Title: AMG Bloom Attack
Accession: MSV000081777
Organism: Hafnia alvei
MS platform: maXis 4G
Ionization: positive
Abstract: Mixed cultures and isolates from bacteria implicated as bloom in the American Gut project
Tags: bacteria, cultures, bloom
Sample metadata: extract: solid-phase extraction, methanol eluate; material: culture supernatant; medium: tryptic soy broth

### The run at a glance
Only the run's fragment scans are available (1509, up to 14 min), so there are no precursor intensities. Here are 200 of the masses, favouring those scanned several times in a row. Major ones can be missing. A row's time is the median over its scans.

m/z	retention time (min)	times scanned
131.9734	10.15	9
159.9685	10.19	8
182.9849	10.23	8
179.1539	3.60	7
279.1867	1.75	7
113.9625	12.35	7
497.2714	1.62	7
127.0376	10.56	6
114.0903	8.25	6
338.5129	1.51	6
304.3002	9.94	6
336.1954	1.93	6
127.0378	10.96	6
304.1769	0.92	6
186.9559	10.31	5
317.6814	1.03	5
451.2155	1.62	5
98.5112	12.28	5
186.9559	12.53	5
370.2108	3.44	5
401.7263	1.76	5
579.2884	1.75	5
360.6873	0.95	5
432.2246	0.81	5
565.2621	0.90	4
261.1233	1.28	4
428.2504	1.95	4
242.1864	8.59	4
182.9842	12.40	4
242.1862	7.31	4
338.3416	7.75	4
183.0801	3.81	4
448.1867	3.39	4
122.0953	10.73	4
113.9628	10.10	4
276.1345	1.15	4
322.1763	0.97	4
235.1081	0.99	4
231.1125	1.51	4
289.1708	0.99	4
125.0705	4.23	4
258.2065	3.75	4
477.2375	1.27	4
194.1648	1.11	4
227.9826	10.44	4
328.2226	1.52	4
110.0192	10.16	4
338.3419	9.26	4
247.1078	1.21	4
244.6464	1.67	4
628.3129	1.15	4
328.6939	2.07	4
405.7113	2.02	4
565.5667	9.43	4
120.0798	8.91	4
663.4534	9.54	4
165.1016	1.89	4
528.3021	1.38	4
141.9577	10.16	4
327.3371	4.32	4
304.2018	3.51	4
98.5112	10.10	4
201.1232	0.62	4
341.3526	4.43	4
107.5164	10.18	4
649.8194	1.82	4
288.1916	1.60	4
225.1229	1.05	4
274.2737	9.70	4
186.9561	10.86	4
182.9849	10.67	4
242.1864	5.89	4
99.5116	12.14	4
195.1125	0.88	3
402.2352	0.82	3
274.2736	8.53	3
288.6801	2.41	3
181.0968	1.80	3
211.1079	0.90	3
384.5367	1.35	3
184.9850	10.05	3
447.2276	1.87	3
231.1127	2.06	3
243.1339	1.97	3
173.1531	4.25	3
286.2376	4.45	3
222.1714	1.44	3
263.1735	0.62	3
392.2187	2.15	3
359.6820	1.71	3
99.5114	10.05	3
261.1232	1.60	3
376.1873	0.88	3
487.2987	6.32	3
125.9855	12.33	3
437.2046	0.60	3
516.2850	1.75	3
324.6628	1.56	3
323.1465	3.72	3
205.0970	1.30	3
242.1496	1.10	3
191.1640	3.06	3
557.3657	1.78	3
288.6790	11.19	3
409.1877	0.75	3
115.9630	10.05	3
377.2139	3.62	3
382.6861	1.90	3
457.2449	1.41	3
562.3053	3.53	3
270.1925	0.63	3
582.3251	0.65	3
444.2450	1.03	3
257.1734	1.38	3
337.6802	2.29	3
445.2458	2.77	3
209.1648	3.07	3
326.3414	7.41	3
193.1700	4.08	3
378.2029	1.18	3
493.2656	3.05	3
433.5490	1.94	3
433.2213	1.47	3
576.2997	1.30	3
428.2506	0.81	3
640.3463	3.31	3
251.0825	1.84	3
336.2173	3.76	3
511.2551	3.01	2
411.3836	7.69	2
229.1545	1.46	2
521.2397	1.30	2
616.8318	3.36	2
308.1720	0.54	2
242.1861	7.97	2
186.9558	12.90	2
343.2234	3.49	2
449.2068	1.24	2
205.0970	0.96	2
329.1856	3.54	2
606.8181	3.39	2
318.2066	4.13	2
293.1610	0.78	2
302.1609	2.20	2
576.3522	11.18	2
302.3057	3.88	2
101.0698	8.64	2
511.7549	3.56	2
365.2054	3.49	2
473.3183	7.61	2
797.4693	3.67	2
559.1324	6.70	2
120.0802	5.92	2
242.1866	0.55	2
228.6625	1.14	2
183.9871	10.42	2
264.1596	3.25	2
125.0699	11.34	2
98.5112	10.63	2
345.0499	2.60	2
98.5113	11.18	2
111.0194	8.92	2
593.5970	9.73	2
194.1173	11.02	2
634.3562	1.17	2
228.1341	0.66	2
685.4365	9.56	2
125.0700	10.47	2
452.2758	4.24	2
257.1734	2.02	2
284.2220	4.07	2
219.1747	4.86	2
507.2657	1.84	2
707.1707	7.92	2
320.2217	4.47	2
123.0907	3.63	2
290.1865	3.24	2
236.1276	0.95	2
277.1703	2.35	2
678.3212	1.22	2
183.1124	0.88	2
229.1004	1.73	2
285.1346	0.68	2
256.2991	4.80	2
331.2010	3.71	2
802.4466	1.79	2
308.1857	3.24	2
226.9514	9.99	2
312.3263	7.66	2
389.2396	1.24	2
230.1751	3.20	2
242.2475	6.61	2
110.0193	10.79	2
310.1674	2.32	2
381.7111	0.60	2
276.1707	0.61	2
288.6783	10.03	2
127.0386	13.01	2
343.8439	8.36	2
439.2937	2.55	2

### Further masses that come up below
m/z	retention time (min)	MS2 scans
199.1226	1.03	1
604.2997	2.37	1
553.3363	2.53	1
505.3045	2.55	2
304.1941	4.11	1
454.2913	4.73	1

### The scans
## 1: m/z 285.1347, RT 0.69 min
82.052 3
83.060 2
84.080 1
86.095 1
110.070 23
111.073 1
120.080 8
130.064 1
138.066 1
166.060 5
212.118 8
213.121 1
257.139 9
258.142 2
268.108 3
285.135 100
[M+H]+ of C15H16N4O2; probably CYCLO(-HIS-PHE), O=C1NC(Cc2cnc[nH]2)C(=O)NC1Cc1ccccc1 or a near isomer. Class: Carboxylic acids and derivatives.
Fragment ions:
  83.060 C4H7N2+
  84.080 C5H10N+
  86.095 C5H12N+ loss of C10H5N3O2
  110.070 C5H8N3+ loss of C10H9NO2
  120.080 C8H10N+ loss of C7H7N3O2
  130.064 C9H8N+ loss of C6H9N3O2
  138.066 C6H8N3O+ loss of C9H9NO
  166.060 C7H8N3O2+ loss of C8H9N
  212.118 C13H14N3+ loss of C2H3NO2
  257.139 C14H17N4O+ loss of CO
  268.108 C15H14N3O2+ loss of NH3
  285.135 C15H17N4O2+ (precursor)

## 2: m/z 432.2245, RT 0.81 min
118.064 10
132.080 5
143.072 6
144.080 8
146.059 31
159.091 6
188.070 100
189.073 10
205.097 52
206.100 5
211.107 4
Tentatively CC(C)CC(NC(=O)C(N)CC(N)=O)C(=O)NC(Cc1c[nH]c2ccccc12)C(=O)O or a related isomer (C21H29N5O5, [M+H]+).
Fragment ions:
  118.064 C8H8N+
  132.080 C9H10N+
  144.080 C10H10N+
  146.059 C9H8NO+
  159.091 C10H11N2+
  188.070 C11H10NO2+
  205.097 C11H13N2O2+
  211.107 C10H15N2O3+
Possible structures for C21H29N5O5 [M+H]+ (probability):
  CC(C)CC(NC(=O)C(N)CC(N)=O)C(=O)NC(Cc1c[nH]c2ccccc12)C(=O)O, p=0.23
  CCC(C)C(NC(=O)C(N)CC(N)=O)C(=O)NC(Cc1c[nH]c2ccccc12)C(=O)O, p=0.07
  not listed, p=0.70

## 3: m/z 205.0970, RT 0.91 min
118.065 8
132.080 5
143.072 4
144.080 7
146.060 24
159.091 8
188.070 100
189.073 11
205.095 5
Tryptophan, C11H12N2O2, [M+H]+, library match (level 2). SMILES NC(Cc1c[nH]c2ccccc12)C(=O)O Alternative with the same formula: O=C(O)CNCc1c[nH]c2ccccc12.
Fragment ions:
  118.065 C8H8N+ loss of C3H5NO2
  132.080 C9H10N+ loss of C2H3NO2
  144.080 C10H10N+ loss of CH3NO2
  146.060 C9H8NO+ loss of C2H5NO
  159.091 C10H11N2+ loss of CH2O2
  188.070 C11H10NO2+ loss of NH3
  205.095 C11H13N2O2+ (precursor)

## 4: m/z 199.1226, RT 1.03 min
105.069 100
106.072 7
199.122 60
[M]+ of C13H15N2; best candidate, uncertain: 1-[(3-methylphenyl)methyl]pyridin-1-ium-2-amine, Cc1cccc(C[n+]2ccccc2N)c1. Class: Benzene and substituted derivatives.
Fragment ions:
  105.069 C8H9+ loss of C5H6N2
  199.122 C13H15N2+ (precursor)
Possible structures (probability):
  1-[(3-methylphenyl)methyl]pyridin-1-ium-2-amine, Cc1cccc(C[n+]2ccccc2N)c1 as [M]+, p=0.65
  1-[(3-methylphenyl)methyl]pyridin-4-imine, Cc1cccc(Cn2ccc(=N)cc2)c1 as [M]+, p=0.10
  not listed, p=0.25

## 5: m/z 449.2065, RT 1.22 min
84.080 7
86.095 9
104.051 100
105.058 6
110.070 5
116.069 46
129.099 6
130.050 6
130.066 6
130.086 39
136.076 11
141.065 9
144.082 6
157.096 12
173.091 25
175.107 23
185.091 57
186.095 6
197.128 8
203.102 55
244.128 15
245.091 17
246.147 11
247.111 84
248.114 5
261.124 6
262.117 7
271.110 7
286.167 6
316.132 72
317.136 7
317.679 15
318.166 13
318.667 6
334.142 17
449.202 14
[M+H]+ of C18H32N4O7S; probably CSCCC(NC(=O)C(NC(=O)C(N)C(C)O)C(C)O)C(=O)N1CCCC1C(=O)O or a near isomer.
Fragment ions:
  84.080 C5H10N+
  86.095 C5H12N+
  104.051 C4H10NS+
  110.070 C5H8N3+
  116.069 C5H10NO2+
  130.050 C5H8NO3+
  130.066 C6H12NS+
  130.086 C6H12NO2+
  136.076 C8H10NO+
  141.065 C6H9N2O2+
  144.082 C7H14NS+
  157.096 C7H13N2O2+
  173.091 C7H13N2O3+
  175.107 C7H15N2O3+
  185.091 C8H13N2O3+
  197.128 C10H17N2O2+
  203.102 C8H15N2O4+
  244.128 C10H18N3O4+
  246.147 C15H20NO2+
  247.111 C10H19N2O3S+
  261.124 C11H21N2O3S+ loss of C7H12N2O4
  271.110 C12H19N2O3S+ loss of C6H14N2O4
  316.132 C13H22N3O4S+ loss of C5H11NO3
  318.166 C13H24N3O6+ loss of C5H9NOS
  334.142 C13H24N3O5S+ loss of C5H9NO2
  449.202 C18H33N4O7S+ (precursor)

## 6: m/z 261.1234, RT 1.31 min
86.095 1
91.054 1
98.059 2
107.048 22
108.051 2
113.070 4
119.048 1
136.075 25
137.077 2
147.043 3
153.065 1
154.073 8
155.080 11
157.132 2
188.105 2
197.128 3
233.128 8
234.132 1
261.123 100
Formula C14H16N2O3, ion [M+H]+. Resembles cyclo(tyrosyl-prolyl) (c1cc(CC2N=C(O)C3CCCN3C2=O)ccc1O) but not peak for peak; possibly an isomer.
Fragment ions:
  91.054 C7H7+ loss of C7H10N2O3
  98.059 C5H8NO+ loss of C9H9NO2
  107.048 C7H7O+ loss of C7H10N2O2
  113.070 C5H9N2O+ loss of C9H8O2
  119.048 C8H7O+ loss of C6H10N2O2
  136.075 C8H10NO+ loss of C6H7NO2
  147.043 C9H7O2+ loss of C5H10N2O
  153.065 C7H9N2O2+ loss of C7H8O
  155.080 C7H11N2O2+ loss of C7H6O
  188.105 C12H14NO+ loss of C2H3NO2
  233.128 C13H17N2O2+ loss of CO
  261.123 C14H17N2O3+ (precursor)

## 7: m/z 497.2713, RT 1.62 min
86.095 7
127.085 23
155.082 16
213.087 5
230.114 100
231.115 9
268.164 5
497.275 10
Tentatively CCC(C)C(NC(=O)C1CCCN1C(=O)CN)C(=O)N1CCCC1C(=O)NC(CC(N)=O)C(=O)O or a related isomer (C22H36N6O7, [M+H]+).
Fragment ions:
  86.095 C5H12N+
  127.085 C6H11N2O+
  155.082 C7H11N2O2+
  230.114 C9H16N3O4+
  268.164 C13H22N3O3+
  497.275 C22H37N6O7+ (precursor)

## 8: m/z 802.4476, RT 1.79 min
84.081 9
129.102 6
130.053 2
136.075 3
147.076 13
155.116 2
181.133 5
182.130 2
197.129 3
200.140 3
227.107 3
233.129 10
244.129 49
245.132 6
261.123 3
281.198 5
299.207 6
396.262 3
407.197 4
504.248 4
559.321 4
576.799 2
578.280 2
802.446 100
Tentatively CC(NC(=O)C(N)CCCCN)C(=O)NC(C(=O)N1CCCC1C(=O)NC(Cc1ccc(O)cc1)C(=O)N1CCCC1C(=O)NC(CCC(N)=O)C(=O)O)C(C)C or a related isomer (C38H59N9O10, [M+H]+).
Fragment ions:
  84.081 C5H10N+
  129.102 C6H13N2O+
  136.075 C8H10NO+
  147.076 C5H11N2O3+
  155.116 C8H15N2O+
  181.133 C10H17N2O+
  197.129 C10H17N2O2+
  233.129 C13H17N2O2+
  802.446 C38H60N9O10+ (precursor)

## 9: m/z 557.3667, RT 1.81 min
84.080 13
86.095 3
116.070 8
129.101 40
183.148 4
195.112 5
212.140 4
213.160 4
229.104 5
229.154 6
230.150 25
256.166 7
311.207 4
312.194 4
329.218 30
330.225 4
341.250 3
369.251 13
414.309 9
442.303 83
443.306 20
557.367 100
Tentatively CCC(C)C(NC(=O)C(NC(=O)C(CCCCN)NC(=O)C(N)C(C)O)C(C)C)C(=O)N1CCCC1C(=O)O or a related isomer (C26H48N6O7, [M+H]+).
Fragment ions:
  84.080 C5H10N+
  86.095 C5H12N+
  116.070 C5H10NO2+
  129.101 C6H13N2O+
  183.148 C10H19N2O+
  195.112 C10H15N2O2+
  213.160 C11H21N2O2+
  229.154 C11H21N2O3+
  230.150 C10H20N3O3+
  329.218 C15H29N4O4+
  330.225 C17H32NO5+
  557.367 C26H49N6O7+ (precursor)
Possible structures for C26H48N6O7 [M+H]+ (probability):
  CCC(C)C(NC(=O)C(NC(=O)C(CCCCN)NC(=O)C(N)C(C)O)C(C)C)C(=O)N1CCCC1C(=O)O, p=0.16
  not listed, p=0.84

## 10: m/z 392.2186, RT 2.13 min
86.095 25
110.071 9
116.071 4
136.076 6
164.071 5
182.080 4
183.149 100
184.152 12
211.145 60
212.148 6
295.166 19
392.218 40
Tentatively Pro-Leu-Tyr, CC(C)CC(NC(=O)C1CCCN1)C(=O)NC(Cc1ccc(O)cc1)C(=O)O or a related isomer (C20H29N3O5, [M+H]+).
Fragment ions:
  86.095 C5H12N+
  110.071 C5H8N3+
  116.071 C5H10NO2+
  136.076 C8H10NO+
  164.071 C9H10NO2+
  182.080 C9H12NO3+
  183.149 C10H19N2O+
  211.145 C11H19N2O2+ loss of C9H11NO3
  392.218 C20H30N3O5+ (precursor)
Possible structures for C20H29N3O5 [M+H]+ (probability):
  Pro-Leu-Tyr, CC(C)CC(NC(=O)C1CCCN1)C(=O)NC(Cc1ccc(O)cc1)C(=O)O, p=0.14
  Pro-Ile-Tyr, CCC(C)C(NC(=O)C1CCCN1)C(=O)NC(Cc1ccc(O)cc1)C(=O)O, p=0.07
  not listed, p=0.79

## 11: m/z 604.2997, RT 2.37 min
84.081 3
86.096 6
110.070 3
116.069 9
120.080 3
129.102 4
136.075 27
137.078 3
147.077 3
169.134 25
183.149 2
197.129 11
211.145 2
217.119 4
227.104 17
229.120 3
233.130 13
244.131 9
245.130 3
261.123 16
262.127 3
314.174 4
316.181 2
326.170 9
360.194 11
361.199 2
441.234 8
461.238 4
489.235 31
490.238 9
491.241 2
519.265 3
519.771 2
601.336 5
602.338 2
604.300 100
[M+H]+ of C29H41N5O9; probably beta-casochemotide-1, CC(C)C(NC(=O)C1CCCN1C(=O)C(N)Cc1ccc(O)cc1)C(=O)NC(CCC(=O)O)C(=O)N1CCCC1C(=O)O or a near isomer. Class: Polypeptides.
Fragment ions:
  84.081 C5H10N+
  86.096 C5H12N+
  110.070 C5H8N3+
  116.069 C5H10NO2+
  120.080 C8H10N+
  129.102 C6H13N2O+
  136.075 C8H10NO+
  147.077 C5H11N2O3+
  169.134 C9H17N2O+
  183.149 C10H19N2O+
  197.129 C10H17N2O2+
  227.104 C15H15O2+
  244.131 C15H18NO2+
  245.130 C19H17+
  261.123 C14H17N2O3+
  314.174 C19H24NO3+
  519.265 C27H39N2O8+ loss of C2H3N3O
  604.300 C29H42N5O9+ (precursor)

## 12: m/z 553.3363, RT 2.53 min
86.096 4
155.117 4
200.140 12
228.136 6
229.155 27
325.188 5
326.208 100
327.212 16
Tentatively CCC(C)C(NC(=O)C(N)CC(N)=O)C(=O)N1CCCC1C(=O)N1CCCC1C(=O)NC(CC(C)C)C(=O)O or a related isomer (C26H44N6O7, [M+H]+). Class: Polypeptides. This scan alone may not settle the call.
Fragment ions:
  86.096 C5H12N+
  155.117 C8H15N2O+
  325.188 C15H25N4O4+

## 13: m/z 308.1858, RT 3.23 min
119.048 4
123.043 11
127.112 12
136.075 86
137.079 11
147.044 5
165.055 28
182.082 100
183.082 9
Putatively Tyr-C8:0 (C17H25NO4, [M+H]+): CCCCCCCC(=O)NC(Cc1ccc(O)cc1)C(=O)O.
Fragment ions:
  119.048 C8H7O+ loss of C9H19NO3
  123.043 C7H7O2+ loss of C10H19NO2
  127.112 C8H15O+ loss of C9H11NO3
  136.075 C8H10NO+ tyrosine immonium
  147.044 C9H7O2+ loss of C8H19NO2
  165.055 C9H9O3+ loss of C8H17NO
  182.082 C9H12NO3+ loss of C8H14O

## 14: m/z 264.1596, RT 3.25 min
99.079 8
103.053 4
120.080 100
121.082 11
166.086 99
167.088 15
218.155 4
Phe-C6:0, C15H21NO3, [M+H]+, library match (level 2). SMILES CCCCCC(=O)NC(Cc1ccccc1)C(=O)O.
Fragment ions:
  99.079 C6H11O+ loss of C9H11NO2
  103.053 C8H7+ loss of C7H15NO3
  120.080 C8H10N+ phenylalanine immonium
  166.086 C9H12NO2+ loss of C6H10O
  218.155 C14H20NO+ loss of CH2O2

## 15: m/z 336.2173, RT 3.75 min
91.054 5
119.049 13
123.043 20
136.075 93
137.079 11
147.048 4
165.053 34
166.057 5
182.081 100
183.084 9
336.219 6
[M+H]+ of C10:0 N-Acyl Tyrosine (C19H29NO4); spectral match. CCCCCCCCCC(=O)NC(Cc1ccc(O)cc1)C(=O)O.
Fragment ions:
  91.054 C7H7+ benzyl/tropylium
  119.049 C8H7O+
  123.043 C7H7O2+
  136.075 C8H10NO+ tyrosine immonium
  165.053 C9H9O3+ loss of C10H21NO
  182.081 C9H12NO3+ loss of C10H18O

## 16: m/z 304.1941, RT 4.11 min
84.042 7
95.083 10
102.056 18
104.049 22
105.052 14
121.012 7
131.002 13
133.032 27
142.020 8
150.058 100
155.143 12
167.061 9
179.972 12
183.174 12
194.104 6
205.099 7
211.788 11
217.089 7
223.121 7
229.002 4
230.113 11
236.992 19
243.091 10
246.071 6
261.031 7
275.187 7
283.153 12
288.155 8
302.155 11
Tentatively 2-(decanoylamino)-4-methylsulfanylbutanoic acid, CCCCCCCCCC(=O)NC(CCSC)C(=O)O or a related isomer (C15H29NO3S, [M+H]+). Class: Carboxylic acids and derivatives.
Fragment ions:
  84.042 C4H6NO+
  104.049 C7H6N+
  133.032 C5H9O2S+ loss of C10H21NO
  150.058 C5H12NO2S+ loss of C10H18O
  155.143 C10H19O+ loss of C5H11NO2S
  183.174 C12H23O+ loss of C3H7NO2S
  217.089 C10H17O3S+ loss of C5H13N
Possible structures for C15H29NO3S [M+H]+ (probability):
  2-(decanoylamino)-4-methylsulfanylbutanoic acid, CCCCCCCCCC(=O)NC(CCSC)C(=O)O, p=0.31
  not listed, p=0.69

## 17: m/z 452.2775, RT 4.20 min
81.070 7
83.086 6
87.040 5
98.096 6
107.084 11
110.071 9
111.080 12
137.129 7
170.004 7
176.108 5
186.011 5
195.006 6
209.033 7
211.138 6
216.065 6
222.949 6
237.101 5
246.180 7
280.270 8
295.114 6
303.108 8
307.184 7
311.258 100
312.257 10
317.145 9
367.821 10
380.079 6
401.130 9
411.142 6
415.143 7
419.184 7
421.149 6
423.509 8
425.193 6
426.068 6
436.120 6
lysophosphatidylethanolamine; LPE 16:1; C21H42NO7P; [M+H]+. Double-bond position and branching are not determined.
Fragment ions:
  81.070 C6H9+
  83.086 C6H11+
  98.096 C6H12N+
  107.084 C8H11+
  111.080 C7H11O+
  176.108 C11H14NO+
  311.258 C19H35O3+ loss of C2H8NO4P

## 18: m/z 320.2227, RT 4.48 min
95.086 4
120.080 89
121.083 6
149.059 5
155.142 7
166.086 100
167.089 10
C19H29NO3, seen as [M+H]+. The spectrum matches Phe-C10:0, CCCCCCCCCC(=O)NC(Cc1ccccc1)C(=O)O (MSI level 2).
Fragment ions:
  95.086 C7H11+
  120.080 C8H10N+ phenylalanine immonium
  149.059 C9H9O2+ loss of C10H21NO
  155.142 C10H19O+ loss of C9H11NO2
  166.086 C9H12NO2+ loss of C10H18O

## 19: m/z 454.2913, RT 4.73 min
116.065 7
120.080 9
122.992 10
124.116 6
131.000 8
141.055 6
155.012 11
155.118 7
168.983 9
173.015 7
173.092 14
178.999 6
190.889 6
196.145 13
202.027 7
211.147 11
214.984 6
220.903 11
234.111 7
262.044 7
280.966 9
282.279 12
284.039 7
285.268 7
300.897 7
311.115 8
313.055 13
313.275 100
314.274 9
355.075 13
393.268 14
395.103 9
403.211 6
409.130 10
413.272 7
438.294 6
Fragments are those of a lysophosphatidylethanolamine. Mass fits LPE 16:0, C21H44NO7P, as [M+H]+.
Fragment ions:
  120.080 C8H10N+
  141.055 C7H9O3+
  234.111 C13H16NO3+
  282.279 C18H36NO+ loss of C3H9O6P
  313.275 C19H37O3+ loss of C2H8NO4P

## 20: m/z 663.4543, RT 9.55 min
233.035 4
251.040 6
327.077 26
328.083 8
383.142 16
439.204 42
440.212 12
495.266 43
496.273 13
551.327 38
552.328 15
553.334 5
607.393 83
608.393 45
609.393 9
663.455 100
C42H63O4P, seen as [M+H]+. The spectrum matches Tris(2,4-di-tert-butylphenyl)phosphate, CC(C)(C)c1ccc(OP(=O)(Oc2ccc(C(C)(C)C)cc2C(C)(C)C)Oc2ccc(C(C)(C)C)cc2C(C)(C)C)c(C(C)(C)C)c1 (MSI level 2).
Fragment ions:
  383.142 C22H24O4P+
  439.204 C26H32O4P+
  495.266 C30H40O4P+ loss of C12H24
  551.327 C34H48O4P+ loss of C8H16
  607.393 C38H56O4P+ loss of C4H8
  663.455 C42H64O4P+ (precursor)

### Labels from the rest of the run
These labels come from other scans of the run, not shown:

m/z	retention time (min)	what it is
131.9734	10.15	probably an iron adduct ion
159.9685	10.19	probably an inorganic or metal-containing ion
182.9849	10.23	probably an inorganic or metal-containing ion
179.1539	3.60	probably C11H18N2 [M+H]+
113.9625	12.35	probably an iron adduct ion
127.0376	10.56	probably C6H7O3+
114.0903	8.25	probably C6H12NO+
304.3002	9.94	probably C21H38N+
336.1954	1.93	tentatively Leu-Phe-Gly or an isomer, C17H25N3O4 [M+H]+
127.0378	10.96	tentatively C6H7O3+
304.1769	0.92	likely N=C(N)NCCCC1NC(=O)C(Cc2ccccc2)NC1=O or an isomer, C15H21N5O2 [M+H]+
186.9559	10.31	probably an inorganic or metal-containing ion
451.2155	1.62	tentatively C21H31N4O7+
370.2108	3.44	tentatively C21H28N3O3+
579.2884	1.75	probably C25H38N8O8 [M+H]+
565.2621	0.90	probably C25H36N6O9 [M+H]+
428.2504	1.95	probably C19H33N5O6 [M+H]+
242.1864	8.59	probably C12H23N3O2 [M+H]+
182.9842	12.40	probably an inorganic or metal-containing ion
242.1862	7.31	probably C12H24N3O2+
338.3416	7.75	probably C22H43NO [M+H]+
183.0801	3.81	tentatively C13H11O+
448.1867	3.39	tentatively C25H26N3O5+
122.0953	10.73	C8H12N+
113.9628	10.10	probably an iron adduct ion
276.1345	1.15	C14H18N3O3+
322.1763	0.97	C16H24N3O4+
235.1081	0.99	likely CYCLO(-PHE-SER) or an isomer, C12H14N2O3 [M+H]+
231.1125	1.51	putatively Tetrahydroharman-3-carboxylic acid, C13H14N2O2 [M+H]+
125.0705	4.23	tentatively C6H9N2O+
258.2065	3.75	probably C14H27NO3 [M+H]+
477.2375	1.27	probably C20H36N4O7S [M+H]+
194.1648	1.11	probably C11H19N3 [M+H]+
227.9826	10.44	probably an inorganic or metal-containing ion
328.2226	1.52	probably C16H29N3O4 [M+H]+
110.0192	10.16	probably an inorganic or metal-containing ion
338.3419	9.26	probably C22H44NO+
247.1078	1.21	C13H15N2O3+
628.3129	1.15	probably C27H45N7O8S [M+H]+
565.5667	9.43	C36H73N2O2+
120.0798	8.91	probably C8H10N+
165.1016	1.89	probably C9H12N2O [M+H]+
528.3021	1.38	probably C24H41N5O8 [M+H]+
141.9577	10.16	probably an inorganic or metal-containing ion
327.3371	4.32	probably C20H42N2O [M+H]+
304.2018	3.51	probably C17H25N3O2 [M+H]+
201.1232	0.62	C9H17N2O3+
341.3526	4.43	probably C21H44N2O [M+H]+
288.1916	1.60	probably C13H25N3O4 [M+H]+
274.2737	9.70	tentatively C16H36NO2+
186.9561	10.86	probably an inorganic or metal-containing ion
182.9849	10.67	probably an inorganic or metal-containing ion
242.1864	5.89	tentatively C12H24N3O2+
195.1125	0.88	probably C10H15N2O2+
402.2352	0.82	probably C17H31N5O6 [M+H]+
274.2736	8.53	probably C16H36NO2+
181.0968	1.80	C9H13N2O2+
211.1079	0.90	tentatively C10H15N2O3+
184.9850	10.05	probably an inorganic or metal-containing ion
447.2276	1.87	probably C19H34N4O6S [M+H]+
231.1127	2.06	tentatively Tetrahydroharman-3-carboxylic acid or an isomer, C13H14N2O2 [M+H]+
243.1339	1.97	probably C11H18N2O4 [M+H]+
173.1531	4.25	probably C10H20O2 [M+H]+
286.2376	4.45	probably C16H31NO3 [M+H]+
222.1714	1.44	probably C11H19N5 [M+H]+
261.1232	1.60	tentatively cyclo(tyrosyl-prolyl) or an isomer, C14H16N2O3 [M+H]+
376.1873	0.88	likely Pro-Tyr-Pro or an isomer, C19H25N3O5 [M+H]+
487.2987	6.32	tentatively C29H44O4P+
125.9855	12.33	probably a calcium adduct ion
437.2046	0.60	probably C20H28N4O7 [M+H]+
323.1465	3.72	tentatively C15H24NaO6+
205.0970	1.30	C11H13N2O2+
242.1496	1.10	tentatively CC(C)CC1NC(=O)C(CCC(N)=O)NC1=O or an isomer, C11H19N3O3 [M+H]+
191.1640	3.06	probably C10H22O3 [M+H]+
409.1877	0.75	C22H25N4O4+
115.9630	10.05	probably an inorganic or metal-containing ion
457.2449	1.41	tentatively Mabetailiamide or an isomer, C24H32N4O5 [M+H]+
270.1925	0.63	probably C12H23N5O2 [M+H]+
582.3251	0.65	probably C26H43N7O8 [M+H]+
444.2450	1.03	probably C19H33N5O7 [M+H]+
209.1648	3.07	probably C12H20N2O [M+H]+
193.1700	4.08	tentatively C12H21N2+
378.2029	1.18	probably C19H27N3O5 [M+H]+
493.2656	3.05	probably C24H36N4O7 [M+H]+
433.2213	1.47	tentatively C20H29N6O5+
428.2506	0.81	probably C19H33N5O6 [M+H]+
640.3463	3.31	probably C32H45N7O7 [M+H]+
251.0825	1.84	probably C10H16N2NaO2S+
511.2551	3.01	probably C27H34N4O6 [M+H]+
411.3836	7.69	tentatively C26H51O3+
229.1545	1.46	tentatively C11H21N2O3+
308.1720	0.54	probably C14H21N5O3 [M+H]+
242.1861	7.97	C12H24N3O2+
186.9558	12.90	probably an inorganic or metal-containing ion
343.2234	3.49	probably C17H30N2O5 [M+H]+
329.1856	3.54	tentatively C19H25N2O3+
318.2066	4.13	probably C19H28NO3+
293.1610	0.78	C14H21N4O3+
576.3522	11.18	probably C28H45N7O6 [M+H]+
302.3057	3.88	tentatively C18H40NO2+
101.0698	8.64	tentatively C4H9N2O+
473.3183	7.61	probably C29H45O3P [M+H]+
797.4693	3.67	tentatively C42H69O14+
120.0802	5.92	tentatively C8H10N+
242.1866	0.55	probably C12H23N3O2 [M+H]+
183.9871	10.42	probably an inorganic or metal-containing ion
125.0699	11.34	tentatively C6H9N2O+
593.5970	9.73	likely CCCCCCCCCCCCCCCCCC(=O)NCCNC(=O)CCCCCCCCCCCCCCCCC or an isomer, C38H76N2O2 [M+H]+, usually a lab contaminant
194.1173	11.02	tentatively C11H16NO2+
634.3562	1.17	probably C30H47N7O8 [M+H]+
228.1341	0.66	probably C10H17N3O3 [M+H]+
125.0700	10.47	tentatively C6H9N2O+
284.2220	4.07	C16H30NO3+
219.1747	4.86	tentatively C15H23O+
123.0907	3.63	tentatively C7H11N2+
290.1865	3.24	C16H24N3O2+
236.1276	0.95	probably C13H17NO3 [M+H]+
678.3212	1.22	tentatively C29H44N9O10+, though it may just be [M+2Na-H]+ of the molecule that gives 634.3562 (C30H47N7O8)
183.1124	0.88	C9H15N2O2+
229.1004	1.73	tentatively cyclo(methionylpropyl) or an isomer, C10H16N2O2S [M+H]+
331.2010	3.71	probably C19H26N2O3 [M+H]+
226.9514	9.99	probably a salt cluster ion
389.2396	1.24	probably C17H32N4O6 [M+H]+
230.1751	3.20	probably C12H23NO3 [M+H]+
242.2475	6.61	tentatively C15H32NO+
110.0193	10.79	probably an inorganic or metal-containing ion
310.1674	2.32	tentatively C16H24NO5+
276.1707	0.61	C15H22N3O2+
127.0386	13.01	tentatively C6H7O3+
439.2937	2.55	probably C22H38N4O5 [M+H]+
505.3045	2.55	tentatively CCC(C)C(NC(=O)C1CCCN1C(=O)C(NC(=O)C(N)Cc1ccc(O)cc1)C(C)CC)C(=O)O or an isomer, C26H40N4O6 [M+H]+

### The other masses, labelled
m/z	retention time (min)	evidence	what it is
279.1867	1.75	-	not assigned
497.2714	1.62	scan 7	tentatively CCC(C)C(NC(=O)C1CCCN1C(=O)CN)C(=O)N1CCCC1C(=O)NC(CC(N)=O)C(=O)O or an isomer, C22H36N6O7 [M+H]+
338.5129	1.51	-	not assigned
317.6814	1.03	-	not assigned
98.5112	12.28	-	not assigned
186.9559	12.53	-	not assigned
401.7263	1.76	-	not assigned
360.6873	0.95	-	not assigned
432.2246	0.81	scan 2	tentatively CC(C)CC(NC(=O)C(N)CC(N)=O)C(=O)NC(Cc1c[nH]c2ccccc12)C(=O)O or an isomer, C21H29N5O5 [M+H]+
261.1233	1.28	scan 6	tentatively cyclo(tyrosyl-prolyl) or an isomer, C14H16N2O3 [M+H]+
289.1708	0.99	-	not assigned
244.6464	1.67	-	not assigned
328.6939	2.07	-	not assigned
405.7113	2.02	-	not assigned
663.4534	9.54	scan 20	putatively Tris(2,4-di-tert-butylphenyl)phosphate, C42H63O4P [M+H]+, usually a lab contaminant
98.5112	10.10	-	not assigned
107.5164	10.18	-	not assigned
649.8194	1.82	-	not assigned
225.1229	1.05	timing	probably [M+H-NH3]+ of the molecule that gives 242.1496 (tentatively CC(C)CC1NC(=O)C(CCC(N)=O)NC1=O or an isomer)
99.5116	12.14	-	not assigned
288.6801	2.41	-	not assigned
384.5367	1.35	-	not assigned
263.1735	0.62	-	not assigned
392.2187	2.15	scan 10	tentatively Pro-Leu-Tyr or an isomer, C20H29N3O5 [M+H]+
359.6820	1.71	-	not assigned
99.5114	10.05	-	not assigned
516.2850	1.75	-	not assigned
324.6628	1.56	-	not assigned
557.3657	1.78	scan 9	tentatively CCC(C)C(NC(=O)C(NC(=O)C(CCCCN)NC(=O)C(N)C(C)O)C(C)C)C(=O)N1CCCC1C(=O)O or an isomer, C26H48N6O7 [M+H]+
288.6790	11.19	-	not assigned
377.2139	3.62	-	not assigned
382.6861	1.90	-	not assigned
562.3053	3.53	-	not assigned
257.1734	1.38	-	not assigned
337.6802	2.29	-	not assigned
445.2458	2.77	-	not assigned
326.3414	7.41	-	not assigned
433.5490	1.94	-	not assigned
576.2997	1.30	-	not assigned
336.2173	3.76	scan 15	putatively C10:0 N-Acyl Tyrosine, C19H29NO4 [M+H]+
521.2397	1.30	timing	probably [2M+H]+ of the molecule that gives 261.1233 (tentatively cyclo(tyrosyl-prolyl) or an isomer)
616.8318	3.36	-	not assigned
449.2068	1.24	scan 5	likely CSCCC(NC(=O)C(NC(=O)C(N)C(C)O)C(C)O)C(=O)N1CCCC1C(=O)O or an isomer, C18H32N4O7S [M+H]+
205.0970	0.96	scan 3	putatively Tryptophan or an isomer, C11H12N2O2 [M+H]+
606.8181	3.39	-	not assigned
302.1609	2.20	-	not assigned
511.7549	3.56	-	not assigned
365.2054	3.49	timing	probably [M+Na]+ of the molecule that gives 343.2234 (C17H30N2O5)
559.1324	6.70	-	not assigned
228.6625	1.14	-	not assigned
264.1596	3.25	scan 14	putatively Phe-C6:0, C15H21NO3 [M+H]+
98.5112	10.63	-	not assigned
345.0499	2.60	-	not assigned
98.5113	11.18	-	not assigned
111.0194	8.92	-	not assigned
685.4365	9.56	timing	probably [M+Na]+ of the molecule that gives 663.4534 (putatively Tris(2,4-di-tert-butylphenyl)phosphate), usually a lab contaminant
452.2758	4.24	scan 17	LPE 16:1, C21H42NO7P [M+H]+
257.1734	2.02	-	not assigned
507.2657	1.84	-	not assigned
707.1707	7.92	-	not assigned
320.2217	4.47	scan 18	putatively Phe-C10:0, C19H29NO3 [M+H]+
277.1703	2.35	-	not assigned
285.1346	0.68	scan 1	likely CYCLO(-HIS-PHE) or an isomer, C15H16N4O2 [M+H]+
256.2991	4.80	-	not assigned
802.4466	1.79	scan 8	tentatively CC(NC(=O)C(N)CCCCN)C(=O)NC(C(=O)N1CCCC1C(=O)NC(Cc1ccc(O)cc1)C(=O)N1CCCC1C(=O)NC(CCC(N)=O)C(=O)O)C(C)C or an isomer, C38H59N9O10 [M+H]+
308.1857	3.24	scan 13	putatively Tyr-C8:0, C17H25NO4 [M+H]+
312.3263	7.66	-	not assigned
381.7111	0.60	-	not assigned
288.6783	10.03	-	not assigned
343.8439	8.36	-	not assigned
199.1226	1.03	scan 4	tentatively 1-[(3-methylphenyl)methyl]pyridin-1-ium-2-amine, C13H15N2 [M]+
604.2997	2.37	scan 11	likely beta-casochemotide-1 or an isomer, C29H41N5O9 [M+H]+
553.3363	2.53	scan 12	tentatively CCC(C)C(NC(=O)C(N)CC(N)=O)C(=O)N1CCCC1C(=O)N1CCCC1C(=O)NC(CC(C)C)C(=O)O or an isomer, C26H44N6O7 [M+H]+
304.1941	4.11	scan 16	tentatively 2-(decanoylamino)-4-methylsulfanylbutanoic acid or an isomer, C15H29NO3S [M+H]+
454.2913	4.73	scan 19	LPE 16:0, C21H44NO7P [M+H]+

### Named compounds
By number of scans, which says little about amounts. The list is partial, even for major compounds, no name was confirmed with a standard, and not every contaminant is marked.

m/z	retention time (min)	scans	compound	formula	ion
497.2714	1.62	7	tentatively CCC(C)C(NC(=O)C1CCCN1C(=O)CN)C(=O)N1CCCC1C(=O)NC(CC(N)=O)C(=O)O or an isomer	C22H36N6O7	[M+H]+
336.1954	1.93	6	tentatively Leu-Phe-Gly or an isomer	C17H25N3O4	[M+H]+
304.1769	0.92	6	likely N=C(N)NCCCC1NC(=O)C(Cc2ccccc2)NC1=O or an isomer	C15H21N5O2	[M+H]+
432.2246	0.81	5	tentatively CC(C)CC(NC(=O)C(N)CC(N)=O)C(=O)NC(Cc1c[nH]c2ccccc12)C(=O)O or an isomer	C21H29N5O5	[M+H]+
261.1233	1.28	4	tentatively cyclo(tyrosyl-prolyl) or an isomer	C14H16N2O3	[M+H]+
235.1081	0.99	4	likely CYCLO(-PHE-SER) or an isomer	C12H14N2O3	[M+H]+
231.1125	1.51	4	putatively Tetrahydroharman-3-carboxylic acid	C13H14N2O2	[M+H]+
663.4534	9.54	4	putatively Tris(2,4-di-tert-butylphenyl)phosphate, usually a lab contaminant	C42H63O4P	[M+H]+
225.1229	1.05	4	tentatively CC(C)CC1NC(=O)C(CCC(N)=O)NC1=O or an isomer	C11H19N3O3	probably [M+H-NH3]+
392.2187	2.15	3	tentatively Pro-Leu-Tyr or an isomer	C20H29N3O5	[M+H]+
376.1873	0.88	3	likely Pro-Tyr-Pro or an isomer	C19H25N3O5	[M+H]+
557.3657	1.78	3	tentatively CCC(C)C(NC(=O)C(NC(=O)C(CCCCN)NC(=O)C(N)C(C)O)C(C)C)C(=O)N1CCCC1C(=O)O or an isomer	C26H48N6O7	[M+H]+
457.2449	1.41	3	tentatively Mabetailiamide or an isomer	C24H32N4O5	[M+H]+
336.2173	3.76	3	putatively C10:0 N-Acyl Tyrosine	C19H29NO4	[M+H]+
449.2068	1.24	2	likely CSCCC(NC(=O)C(NC(=O)C(N)C(C)O)C(C)O)C(=O)N1CCCC1C(=O)O or an isomer	C18H32N4O7S	[M+H]+
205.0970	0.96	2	putatively Tryptophan or an isomer	C11H12N2O2	[M+H]+
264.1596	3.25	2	putatively Phe-C6:0	C15H21NO3	[M+H]+
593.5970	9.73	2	likely CCCCCCCCCCCCCCCCCC(=O)NCCNC(=O)CCCCCCCCCCCCCCCCC or an isomer, usually a lab contaminant	C38H76N2O2	[M+H]+
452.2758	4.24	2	LPE 16:1	C21H42NO7P	[M+H]+
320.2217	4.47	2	putatively Phe-C10:0	C19H29NO3	[M+H]+
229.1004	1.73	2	tentatively cyclo(methionylpropyl) or an isomer	C10H16N2O2S	[M+H]+
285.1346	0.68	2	likely CYCLO(-HIS-PHE) or an isomer	C15H16N4O2	[M+H]+
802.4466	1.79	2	tentatively CC(NC(=O)C(N)CCCCN)C(=O)NC(C(=O)N1CCCC1C(=O)NC(Cc1ccc(O)cc1)C(=O)N1CCCC1C(=O)NC(CCC(N)=O)C(=O)O)C(C)C or an isomer	C38H59N9O10	[M+H]+
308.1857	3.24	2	putatively Tyr-C8:0	C17H25NO4	[M+H]+
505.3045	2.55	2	tentatively CCC(C)C(NC(=O)C1CCCN1C(=O)C(NC(=O)C(N)Cc1ccc(O)cc1)C(C)CC)C(=O)O or an isomer	C26H40N4O6	[M+H]+
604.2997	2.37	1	likely beta-casochemotide-1 or an isomer	C29H41N5O9	[M+H]+
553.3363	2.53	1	tentatively CCC(C)C(NC(=O)C(N)CC(N)=O)C(=O)N1CCCC1C(=O)N1CCCC1C(=O)NC(CC(C)C)C(=O)O or an isomer	C26H44N6O7	[M+H]+
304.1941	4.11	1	tentatively 2-(decanoylamino)-4-methylsulfanylbutanoic acid or an isomer	C15H29NO3S	[M+H]+
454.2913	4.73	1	LPE 16:0	C21H44NO7P	[M+H]+
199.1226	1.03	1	tentatively 1-[(3-methylphenyl)methyl]pyridin-1-ium-2-amine	C13H15N2	[M]+